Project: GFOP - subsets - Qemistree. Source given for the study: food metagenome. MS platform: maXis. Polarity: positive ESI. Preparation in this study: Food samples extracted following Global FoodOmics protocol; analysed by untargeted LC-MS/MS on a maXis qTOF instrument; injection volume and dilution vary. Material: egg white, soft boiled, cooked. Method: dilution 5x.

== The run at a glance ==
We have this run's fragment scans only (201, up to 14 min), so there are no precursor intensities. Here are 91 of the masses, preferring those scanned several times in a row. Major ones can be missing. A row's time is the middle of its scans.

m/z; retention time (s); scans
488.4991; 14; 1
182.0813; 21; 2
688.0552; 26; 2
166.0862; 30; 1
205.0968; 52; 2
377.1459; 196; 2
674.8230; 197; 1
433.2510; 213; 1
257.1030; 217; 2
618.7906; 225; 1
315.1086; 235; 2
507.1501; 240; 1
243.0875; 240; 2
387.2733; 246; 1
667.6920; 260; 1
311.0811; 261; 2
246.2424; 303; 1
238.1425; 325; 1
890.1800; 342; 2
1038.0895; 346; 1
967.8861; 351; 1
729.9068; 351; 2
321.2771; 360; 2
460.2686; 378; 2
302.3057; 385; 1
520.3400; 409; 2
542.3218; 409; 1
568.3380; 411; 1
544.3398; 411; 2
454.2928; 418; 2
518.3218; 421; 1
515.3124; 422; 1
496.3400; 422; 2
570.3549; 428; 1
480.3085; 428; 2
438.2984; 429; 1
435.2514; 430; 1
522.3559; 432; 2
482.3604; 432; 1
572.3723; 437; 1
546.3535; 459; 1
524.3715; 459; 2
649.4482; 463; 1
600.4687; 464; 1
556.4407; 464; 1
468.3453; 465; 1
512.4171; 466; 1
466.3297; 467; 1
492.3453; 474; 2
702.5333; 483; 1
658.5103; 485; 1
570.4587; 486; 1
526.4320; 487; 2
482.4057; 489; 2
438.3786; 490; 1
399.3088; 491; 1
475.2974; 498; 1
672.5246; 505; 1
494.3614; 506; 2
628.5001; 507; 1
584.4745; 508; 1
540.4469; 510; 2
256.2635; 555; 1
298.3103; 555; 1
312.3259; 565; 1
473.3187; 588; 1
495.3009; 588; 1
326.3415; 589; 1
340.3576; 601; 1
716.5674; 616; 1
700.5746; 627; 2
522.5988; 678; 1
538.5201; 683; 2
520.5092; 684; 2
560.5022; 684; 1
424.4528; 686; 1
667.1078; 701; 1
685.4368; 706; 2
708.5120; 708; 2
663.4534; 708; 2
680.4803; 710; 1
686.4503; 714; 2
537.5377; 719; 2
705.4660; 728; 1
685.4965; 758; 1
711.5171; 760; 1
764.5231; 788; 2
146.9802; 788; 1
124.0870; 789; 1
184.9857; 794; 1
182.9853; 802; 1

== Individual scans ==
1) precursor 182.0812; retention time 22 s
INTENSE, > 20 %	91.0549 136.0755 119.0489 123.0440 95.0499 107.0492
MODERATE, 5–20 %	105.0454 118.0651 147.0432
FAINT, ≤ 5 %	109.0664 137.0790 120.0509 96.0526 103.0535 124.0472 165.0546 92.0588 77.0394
[M+H]+, C9H11NO3, c1(CC(N)C(=O)O)ccc(O)cc1, Tyrosine [level 2]. Compound class: Carboxylic acids and derivatives.
Assigned peaks:
165.0546 C9H9O3+ loss of NH3
147.0432 C9H7O2+ loss of H2O + NH3
136.0755 C8H10NO+ tyrosine immonium
123.0440 C7H7O2+ loss of C2H5NO
119.0489 C8H7O+ loss of CH5NO2
118.0651 C8H8N+ loss of CH2O2 + H2O
107.0492 C7H7O+ hydroxybenzyl
103.0535 C8H7+ loss of CH5NO3
95.0499 C6H7O+ loss of C3H5NO2
91.0549 C7H7+ benzyl/tropylium
77.0394 C6H5+ phenyl

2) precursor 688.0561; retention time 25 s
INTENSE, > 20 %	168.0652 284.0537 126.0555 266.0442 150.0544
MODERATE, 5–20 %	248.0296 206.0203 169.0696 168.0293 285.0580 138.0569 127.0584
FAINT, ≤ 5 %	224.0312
[M+H]+ of C17H28N3O20P3; best candidate, uncertain: CC(=O)NC1C(OP(=O)(O)OP(=O)(O)OCC2OC(n3ccc(=O)[nH]c3=O)C(O)C2O)OC(COP(=O)(O)O)C(O)C1O. Class: Pyrimidine nucleotides.
Possible structures for C17H28N3O20P3 [M+H]+ (probability):
CC(=O)NC1C(OP(=O)(O)OP(=O)(O)OCC2OC(n3ccc(=O)[nH]c3=O)C(O)C2O)OC(COP(=O)(O)O)C(O)C1O 0.54
CC(=O)NC1C(OP(=O)(O)OP(=O)(O)OCC2OC(n3ccc(=O)[nH]c3=O)C(O)C2O)OC(CO)C(O)C1OP(=O)(O)O 0.06
none of these 0.40
Assigned peaks:
284.0537 C8H15NO8P+
248.0296 C10H6N3O5+
168.0652 C8H10NO3+
168.0293 C7H6NO4+
150.0544 C8H8NO2+
126.0555 C6H8NO2+

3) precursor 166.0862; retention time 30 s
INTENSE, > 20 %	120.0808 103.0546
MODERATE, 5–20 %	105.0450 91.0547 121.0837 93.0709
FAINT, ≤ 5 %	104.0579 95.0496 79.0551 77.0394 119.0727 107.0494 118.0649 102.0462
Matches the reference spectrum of Phenylalanine. Formula C9H11NO2, ion [M+H]+, structure NC(Cc1ccccc1)C(=O)O. Class: Carboxylic acids and derivatives.
Assigned peaks:
120.0808 C8H10N+ phenylalanine immonium
118.0649 C8H8N+ loss of CH4O2
103.0546 C8H7+ loss of CH5NO2
95.0496 C6H7O+ loss of C3H5NO
91.0547 C7H7+ benzyl/tropylium
79.0551 C6H7+ loss of C3H5NO2

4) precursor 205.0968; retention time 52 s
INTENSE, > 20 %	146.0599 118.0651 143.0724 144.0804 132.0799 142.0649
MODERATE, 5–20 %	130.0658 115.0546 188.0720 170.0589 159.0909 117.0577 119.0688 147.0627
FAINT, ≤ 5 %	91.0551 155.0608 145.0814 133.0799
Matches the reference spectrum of Tryptophan. Formula C11H12N2O2, ion [M+H]+, structure NC(Cc1c[nH]c2ccccc12)C(=O)O. (Organoheterocyclic compounds > Indoles and derivatives).
Assigned peaks:
159.0909 C10H11N2+ tryptophan immonium
146.0599 C9H8NO+ loss of C2H5NO
144.0804 C10H10N+ loss of CH3NO2
143.0724 C10H9N+•
142.0649 C10H8N+ loss of CH5NO2
132.0799 C9H10N+ loss of C2H3NO2
130.0658 C9H8N+ indolylmethyl (quinolinium)
118.0651 C8H8N+ loss of C3H5NO2
117.0577 C8H7N+•
115.0546 C9H7+ loss of C2H6N2O2
91.0551 C7H7+

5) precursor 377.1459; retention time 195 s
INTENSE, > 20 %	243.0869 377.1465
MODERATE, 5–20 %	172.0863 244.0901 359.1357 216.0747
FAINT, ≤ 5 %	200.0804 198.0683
Neutral formula C17H20N4O6 ([M+H]+); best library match Riboflavin, SMILES Cc1cc2nc3c(=O)[nH]c(=O)nc-3n(CC(O)C(O)C(O)CO)c2cc1C. Class: Organoheterocyclic compounds > Pteridines and derivatives.
Assigned peaks:
377.1465 precursor
359.1357 C17H19N4O5+ loss of H2O
172.0863 C10H10N3+

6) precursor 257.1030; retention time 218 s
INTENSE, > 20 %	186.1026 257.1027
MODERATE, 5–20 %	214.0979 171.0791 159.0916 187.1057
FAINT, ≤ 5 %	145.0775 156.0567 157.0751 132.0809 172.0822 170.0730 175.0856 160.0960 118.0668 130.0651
Likely Lumiflavin, Cc1cc2nc3c(O)nc(=O)nc-3n(C)c2cc1C (C13H12N4O2, [M+H]+). Class: Pteridines and derivatives.
Possible structures for C13H12N4O2 [M+H]+ (probability):
Lumiflavin, Cc1cc2nc3c(O)nc(=O)nc-3n(C)c2cc1C 0.80
none of these 0.20
Assigned peaks:
257.1027 precursor
214.0979 C12H12N3O+ loss of HNCO
186.1026 C11H12N3+ loss of C2HNO2
171.0791 C10H9N3+•
159.0916 C10H11N2+ loss of C3H2N2O2

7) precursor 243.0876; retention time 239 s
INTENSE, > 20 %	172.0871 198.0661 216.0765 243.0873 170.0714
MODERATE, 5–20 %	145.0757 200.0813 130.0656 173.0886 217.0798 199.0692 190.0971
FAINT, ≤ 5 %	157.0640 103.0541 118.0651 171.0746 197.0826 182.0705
[M+H]+ of lumichrome (C12H10N4O2); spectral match. Cc1cc2nc3[nH]c(=O)[nH]c(=O)c3nc2cc1C No standard was run, so an isomer is possible. (Pteridines and derivatives).
Assigned peaks:
243.0873 precursor
216.0765 C11H10N3O2+ loss of HCN
200.0813 C11H10N3O+ loss of HNCO
198.0661 C11H8N3O+ loss of CH3NO
197.0826 C11H9N4+ loss of CH2O2
182.0705 C11H8N3+ loss of CH3NO2
172.0871 C10H10N3+ loss of C2HNO2
170.0714 C10H8N3+ loss of C2H3NO2
145.0757 C9H9N2+ loss of C3H2N2O2
130.0656 C9H8N+
118.0651 C8H8N+
103.0541 C8H7+

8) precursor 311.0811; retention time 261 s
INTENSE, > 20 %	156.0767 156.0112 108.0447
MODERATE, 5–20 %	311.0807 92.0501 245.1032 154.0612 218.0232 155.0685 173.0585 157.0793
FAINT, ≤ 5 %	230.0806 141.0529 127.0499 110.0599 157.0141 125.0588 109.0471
Likely Sulfadimethoxine, COc1cc(NS(=O)(=O)c2ccc(N)cc2)nc(OC)n1 (C12H14N4O4S, [M+H]+). Class: Benzene and substituted derivatives.
Possible structures for C12H14N4O4S [M+H]+ (probability):
Sulfadimethoxine, COc1cc(NS(=O)(=O)c2ccc(N)cc2)nc(OC)n1 0.79
sulphamoprine, COc1cc(OC)nc(NS(=O)(=O)c2ccc(N)cc2)n1 0.09
Sulfadoxine, COc1ncnc(NS(=O)(=O)c2ccc(N)cc2)c1OC 0.05
none of these 0.07
Assigned peaks:
311.0807 precursor
245.1032 C12H13N4O2+ loss of H2O2S
218.0232 C6H8N3O4S+ loss of C6H7N
156.0767 C6H10N3O2+
156.0112 C6H6NO2S+
154.0612 C6H8N3O2+
108.0447 C6H6NO+
92.0501 C6H6N+

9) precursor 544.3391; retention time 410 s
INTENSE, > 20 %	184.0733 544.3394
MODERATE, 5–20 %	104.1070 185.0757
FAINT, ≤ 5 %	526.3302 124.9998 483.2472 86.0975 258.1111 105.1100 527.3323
lysophosphatidylcholine; LPC 20:4; C28H50NO7P; [M+H]+. Double-bond position and branching are not determined.
Assigned peaks:
544.3394 precursor
526.3302 C28H49NO6P+ loss of H2O
184.0733 C5H15NO4P+
124.9998 C2H6O4P+
104.1070 C5H14NO+

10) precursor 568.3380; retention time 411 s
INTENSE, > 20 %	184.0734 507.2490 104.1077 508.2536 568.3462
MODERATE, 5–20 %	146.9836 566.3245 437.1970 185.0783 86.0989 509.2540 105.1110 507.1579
Probably LPC 22:6, C30H50NO7P, as [M+H]+.
Assigned peaks:
568.3462 precursor
184.0734 C5H15NO4P+
146.9836 C4H4O4P+
104.1077 C5H14NO+

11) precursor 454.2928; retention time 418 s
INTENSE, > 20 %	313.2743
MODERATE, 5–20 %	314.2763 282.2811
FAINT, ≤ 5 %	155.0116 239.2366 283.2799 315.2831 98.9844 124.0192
[M+H]+ of LPE 16:0, C21H44NO7P (rule-based lipid annotation).
Assigned peaks:
313.2743 C19H37O3+

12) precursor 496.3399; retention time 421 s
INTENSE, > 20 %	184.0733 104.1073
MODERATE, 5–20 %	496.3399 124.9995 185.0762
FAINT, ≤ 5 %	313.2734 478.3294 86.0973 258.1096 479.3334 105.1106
Lipid: LPC 16:0 (C24H50NO7P, [M+H]+).
Assigned peaks:
496.3399 precursor
478.3294 C24H49NO6P+ loss of H2O
313.2734 C19H37O3+
184.0733 C5H15NO4P+
124.9995 C2H6O4P+
104.1073 C5H14NO+
86.0973 C5H12N+

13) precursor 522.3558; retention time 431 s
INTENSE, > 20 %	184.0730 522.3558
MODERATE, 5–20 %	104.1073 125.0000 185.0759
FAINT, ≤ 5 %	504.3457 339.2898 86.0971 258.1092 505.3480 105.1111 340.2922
LPC 18:1, C26H52NO7P, [M+H]+; lysophosphatidylcholine by its class-specific fragments. Double-bond position and branching are not determined.
Assigned peaks:
522.3558 precursor
504.3457 C26H51NO6P+ loss of H2O
184.0730 C5H15NO4P+
125.0000 C2H6O4P+
104.1073 C5H14NO+

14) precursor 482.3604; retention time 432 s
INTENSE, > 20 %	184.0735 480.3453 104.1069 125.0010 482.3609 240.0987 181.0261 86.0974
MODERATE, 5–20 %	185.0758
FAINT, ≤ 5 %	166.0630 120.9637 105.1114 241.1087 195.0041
Probably LPC O-16:0, C24H52NO6P, as [M+H]+.
Assigned peaks:
482.3609 precursor
240.0987 C8H19NO5P+
184.0735 C5H15NO4P+
181.0261 C5H10O5P+
166.0630 C5H13NO3P+
104.1069 C5H14NO+
86.0974 C5H12N+

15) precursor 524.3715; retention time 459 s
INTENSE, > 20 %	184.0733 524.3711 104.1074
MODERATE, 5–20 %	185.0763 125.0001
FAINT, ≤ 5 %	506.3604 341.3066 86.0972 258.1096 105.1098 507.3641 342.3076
[M+H]+ of LPC 18:0, C26H54NO7P (rule-based lipid annotation). The spectrum gives chain length, not branching or attachment site.
Assigned peaks:
524.3711 precursor
506.3604 C26H53NO6P+ loss of H2O
184.0733 C5H15NO4P+
125.0001 C2H6O4P+
104.1074 C5H14NO+

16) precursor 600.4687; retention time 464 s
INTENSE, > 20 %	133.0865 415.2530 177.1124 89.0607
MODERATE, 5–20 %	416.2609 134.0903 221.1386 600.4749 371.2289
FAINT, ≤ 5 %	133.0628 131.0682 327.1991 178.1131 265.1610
Likely Polidocanol, CCCCCCCCCCCCOCCOCCOCCOCCOCCOCCOCCOCCOCCO or a close isomer (C30H62O10, [M+NH4]+). Class: Organooxygen compounds.
Assigned peaks:
600.4749 precursor
415.2530 C18H39O10+
371.2289 C16H35O9+
221.1386 C10H21O5+
177.1124 C8H17O4+
133.0865 C6H13O3+

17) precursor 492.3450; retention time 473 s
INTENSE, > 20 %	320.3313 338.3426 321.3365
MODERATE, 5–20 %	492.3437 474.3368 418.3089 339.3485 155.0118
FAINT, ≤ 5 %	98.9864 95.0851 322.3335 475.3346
Probably LPE O-20:2, C25H50NO6P, as [M+H]+.
Assigned peaks:
492.3437 precursor
418.3089 C22H45NO4P+ loss of C3H6O2
338.3426 C22H44NO+
320.3313 C22H42N+

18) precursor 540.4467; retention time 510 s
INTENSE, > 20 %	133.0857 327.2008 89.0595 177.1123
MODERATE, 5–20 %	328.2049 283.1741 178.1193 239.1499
Tentatively CCCCCCCCCCCCCCOCCOCCOCCOCCOCCOCCOCCO or a related isomer (C28H58O8, [M+NH4]+). Class: Organooxygen compounds.
Assigned peaks:
327.2008 C14H31O8+
283.1741 C12H27O7+
239.1499 C10H23O6+

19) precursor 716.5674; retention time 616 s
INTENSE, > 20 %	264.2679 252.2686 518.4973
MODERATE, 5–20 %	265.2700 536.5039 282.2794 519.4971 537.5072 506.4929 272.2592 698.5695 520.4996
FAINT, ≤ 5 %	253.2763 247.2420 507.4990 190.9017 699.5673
Probably HexCer 34:1;O3, C40H77NO9, as [M+H]+.
Assigned peaks:
536.5039 C34H66NO3+
506.4929 C33H64NO2+
282.2794 C18H36NO+
272.2592 C16H34NO2+
264.2679 C18H34N+
252.2686 C17H34N+
247.2420 C18H31+

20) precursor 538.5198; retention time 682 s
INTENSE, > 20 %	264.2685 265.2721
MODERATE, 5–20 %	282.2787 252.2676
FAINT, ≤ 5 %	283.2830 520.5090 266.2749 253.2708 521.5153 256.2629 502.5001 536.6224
Lipid: Cer 18:1;O2/16:0 (C34H67NO3, [M+H]+). Double-bond positions are not determined.
Assigned peaks:
282.2787 C18H36NO+
264.2685 C18H34N+
252.2676 C17H34N+

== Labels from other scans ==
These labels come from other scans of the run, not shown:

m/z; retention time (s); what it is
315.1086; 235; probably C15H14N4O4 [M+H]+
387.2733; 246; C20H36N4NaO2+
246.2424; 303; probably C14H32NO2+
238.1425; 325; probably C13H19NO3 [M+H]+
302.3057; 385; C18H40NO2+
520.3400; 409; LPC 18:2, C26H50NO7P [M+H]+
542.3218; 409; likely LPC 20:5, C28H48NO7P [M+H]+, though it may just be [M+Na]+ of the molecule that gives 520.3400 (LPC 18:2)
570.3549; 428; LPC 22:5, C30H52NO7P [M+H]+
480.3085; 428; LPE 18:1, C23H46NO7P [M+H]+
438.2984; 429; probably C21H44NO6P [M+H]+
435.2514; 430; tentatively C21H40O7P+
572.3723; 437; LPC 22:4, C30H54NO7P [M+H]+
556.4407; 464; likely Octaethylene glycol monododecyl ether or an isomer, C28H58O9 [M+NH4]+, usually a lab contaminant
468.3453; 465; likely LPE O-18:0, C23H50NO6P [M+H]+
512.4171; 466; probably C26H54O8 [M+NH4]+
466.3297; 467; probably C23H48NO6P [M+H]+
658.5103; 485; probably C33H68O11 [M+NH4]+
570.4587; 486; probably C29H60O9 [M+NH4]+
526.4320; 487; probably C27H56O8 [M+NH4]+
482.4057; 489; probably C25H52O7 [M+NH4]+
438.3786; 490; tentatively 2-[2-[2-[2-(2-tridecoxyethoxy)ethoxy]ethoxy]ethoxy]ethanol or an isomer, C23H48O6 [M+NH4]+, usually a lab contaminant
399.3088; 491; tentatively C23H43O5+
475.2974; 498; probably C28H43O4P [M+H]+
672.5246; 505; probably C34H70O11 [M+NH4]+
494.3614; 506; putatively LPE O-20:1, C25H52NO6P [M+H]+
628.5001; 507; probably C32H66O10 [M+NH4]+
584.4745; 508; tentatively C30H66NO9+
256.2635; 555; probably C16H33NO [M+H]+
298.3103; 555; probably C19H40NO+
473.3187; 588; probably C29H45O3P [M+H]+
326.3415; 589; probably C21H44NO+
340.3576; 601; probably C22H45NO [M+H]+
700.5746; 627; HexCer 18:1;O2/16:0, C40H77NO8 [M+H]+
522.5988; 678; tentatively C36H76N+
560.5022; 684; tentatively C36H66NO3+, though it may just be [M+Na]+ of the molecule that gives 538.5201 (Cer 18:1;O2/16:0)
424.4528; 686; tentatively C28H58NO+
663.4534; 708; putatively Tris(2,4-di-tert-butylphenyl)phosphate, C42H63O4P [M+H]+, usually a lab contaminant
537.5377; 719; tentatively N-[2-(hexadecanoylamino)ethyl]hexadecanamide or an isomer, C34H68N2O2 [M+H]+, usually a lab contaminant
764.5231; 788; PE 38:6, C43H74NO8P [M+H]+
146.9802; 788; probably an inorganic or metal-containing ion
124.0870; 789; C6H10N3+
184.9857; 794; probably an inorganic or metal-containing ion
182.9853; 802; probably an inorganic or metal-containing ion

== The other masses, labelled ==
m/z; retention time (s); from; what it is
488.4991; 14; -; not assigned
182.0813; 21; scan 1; putatively Tyrosine, C9H11NO3 [M+H]+
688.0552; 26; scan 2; tentatively CC(=O)NC1C(OP(=O)(O)OP(=O)(O)OCC2OC(n3ccc(=O)[nH]c3=O)C(O)C2O)OC(COP(=O)(O)O)C(O)C1O, C17H28N3O20P3 [M+H]+
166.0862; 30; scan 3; putatively Phenylalanine, C9H11NO2 [M+H]+
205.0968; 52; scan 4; putatively Tryptophan, C11H12N2O2 [M+H]+
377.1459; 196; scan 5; putatively Riboflavin, C17H20N4O6 [M+H]+
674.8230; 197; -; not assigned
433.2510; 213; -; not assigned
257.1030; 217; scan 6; likely Lumiflavin, C13H12N4O2 [M+H]+
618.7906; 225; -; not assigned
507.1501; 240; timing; probably [2M+Na]+ of the molecule that gives 243.0875 (putatively lumichrome)
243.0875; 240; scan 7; putatively lumichrome, C12H10N4O2 [M+H]+
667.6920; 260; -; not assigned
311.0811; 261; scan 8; likely Sulfadimethoxine, C12H14N4O4S [M+H]+, often an added standard
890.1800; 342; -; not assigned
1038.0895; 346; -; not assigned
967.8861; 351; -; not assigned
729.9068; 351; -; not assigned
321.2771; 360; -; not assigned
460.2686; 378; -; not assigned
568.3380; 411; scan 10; likely LPC 22:6, C30H50NO7P [M+H]+
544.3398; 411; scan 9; LPC 20:4, C28H50NO7P [M+H]+
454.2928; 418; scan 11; LPE 16:0, C21H44NO7P [M+H]+
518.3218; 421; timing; probably [M+Na]+ of the molecule that gives 496.3400 (LPC 16:0)
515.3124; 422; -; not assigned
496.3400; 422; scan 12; LPC 16:0, C24H50NO7P [M+H]+
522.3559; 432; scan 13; LPC 18:1, C26H52NO7P [M+H]+
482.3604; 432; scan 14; likely LPC O-16:0, C24H52NO6P [M+H]+
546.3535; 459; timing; probably [M+Na]+ of the molecule that gives 524.3715 (LPC 18:0)
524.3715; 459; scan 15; LPC 18:0, C26H54NO7P [M+H]+
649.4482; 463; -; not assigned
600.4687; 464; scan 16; likely Polidocanol or an isomer, C30H62O10 [M+NH4]+, usually a lab contaminant
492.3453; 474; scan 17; likely LPE O-20:2, C25H50NO6P [M+H]+
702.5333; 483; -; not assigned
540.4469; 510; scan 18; tentatively CCCCCCCCCCCCCCOCCOCCOCCOCCOCCOCCOCCO or an isomer, C28H58O8 [M+NH4]+, usually a lab contaminant
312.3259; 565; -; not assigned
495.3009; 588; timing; probably [M+Na]+ of the molecule that gives 473.3187 (C29H45O3P)
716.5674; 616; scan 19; likely HexCer 34:1;O3, C40H77NO9 [M+H]+
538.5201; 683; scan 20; Cer 18:1;O2/16:0, C34H67NO3 [M+H]+
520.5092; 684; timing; probably [M+H-H2O]+ of the molecule that gives 538.5201 (Cer 18:1;O2/16:0)
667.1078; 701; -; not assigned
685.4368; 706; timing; probably [M+Na]+ of the molecule that gives 663.4534 (putatively Tris(2,4-di-tert-butylphenyl)phosphate), usually a lab contaminant
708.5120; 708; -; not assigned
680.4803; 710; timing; probably [M+NH4]+ of the molecule that gives 663.4534 (putatively Tris(2,4-di-tert-butylphenyl)phosphate), usually a lab contaminant
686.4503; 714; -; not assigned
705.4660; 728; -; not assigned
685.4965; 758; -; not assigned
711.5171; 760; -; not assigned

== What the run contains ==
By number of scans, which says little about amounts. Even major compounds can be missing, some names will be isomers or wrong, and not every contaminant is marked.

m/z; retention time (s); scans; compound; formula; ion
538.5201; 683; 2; Cer 18:1;O2/16:0; C34H67NO3; [M+H]+
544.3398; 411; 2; LPC 20:4; C28H50NO7P; [M+H]+
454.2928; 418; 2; LPE 16:0; C21H44NO7P; [M+H]+
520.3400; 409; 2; LPC 18:2; C26H50NO7P; [M+H]+
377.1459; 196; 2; putatively Riboflavin; C17H20N4O6; [M+H]+
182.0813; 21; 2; putatively Tyrosine; C9H11NO3; [M+H]+
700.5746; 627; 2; HexCer 18:1;O2/16:0; C40H77NO8; [M+H]+
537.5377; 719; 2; tentatively N-[2-(hexadecanoylamino)ethyl]hexadecanamide or an isomer, usually a lab contaminant; C34H68N2O2; [M+H]+
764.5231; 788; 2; PE 38:6; C43H74NO8P; [M+H]+
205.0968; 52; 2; putatively Tryptophan; C11H12N2O2; [M+H]+
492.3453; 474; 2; likely LPE O-20:2; C25H50NO6P; [M+H]+
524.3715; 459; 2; LPC 18:0; C26H54NO7P; [M+H]+
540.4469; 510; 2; tentatively CCCCCCCCCCCCCCOCCOCCOCCOCCOCCOCCOCCO or an isomer, usually a lab contaminant; C28H58O8; [M+NH4]+
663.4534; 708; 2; putatively Tris(2,4-di-tert-butylphenyl)phosphate, usually a lab contaminant; C42H63O4P; [M+H]+
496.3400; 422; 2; LPC 16:0; C24H50NO7P; [M+H]+
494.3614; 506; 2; putatively LPE O-20:1; C25H52NO6P; [M+H]+
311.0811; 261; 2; likely Sulfadimethoxine, often an added standard; C12H14N4O4S; [M+H]+
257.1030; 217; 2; likely Lumiflavin; C13H12N4O2; [M+H]+
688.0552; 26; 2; tentatively CC(=O)NC1C(OP(=O)(O)OP(=O)(O)OCC2OC(n3ccc(=O)[nH]c3=O)C(O)C2O)OC(COP(=O)(O)O)C(O)C1O; C17H28N3O20P3; [M+H]+
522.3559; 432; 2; LPC 18:1; C26H52NO7P; [M+H]+
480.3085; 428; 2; LPE 18:1; C23H46NO7P; [M+H]+
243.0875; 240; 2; putatively lumichrome; C12H10N4O2; [M+H]+
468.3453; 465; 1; likely LPE O-18:0; C23H50NO6P; [M+H]+
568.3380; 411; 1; likely LPC 22:6; C30H50NO7P; [M+H]+
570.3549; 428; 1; LPC 22:5; C30H52NO7P; [M+H]+
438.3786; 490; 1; tentatively 2-[2-[2-[2-(2-tridecoxyethoxy)ethoxy]ethoxy]ethoxy]ethanol or an isomer, usually a lab contaminant; C23H48O6; [M+NH4]+
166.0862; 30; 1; putatively Phenylalanine; C9H11NO2; [M+H]+
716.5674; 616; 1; likely HexCer 34:1;O3; C40H77NO9; [M+H]+
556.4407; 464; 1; likely Octaethylene glycol monododecyl ether or an isomer, usually a lab contaminant; C28H58O9; [M+NH4]+
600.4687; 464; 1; likely Polidocanol or an isomer, usually a lab contaminant; C30H62O10; [M+NH4]+
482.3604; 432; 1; likely LPC O-16:0; C24H52NO6P; [M+H]+
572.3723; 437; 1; LPC 22:4; C30H54NO7P; [M+H]+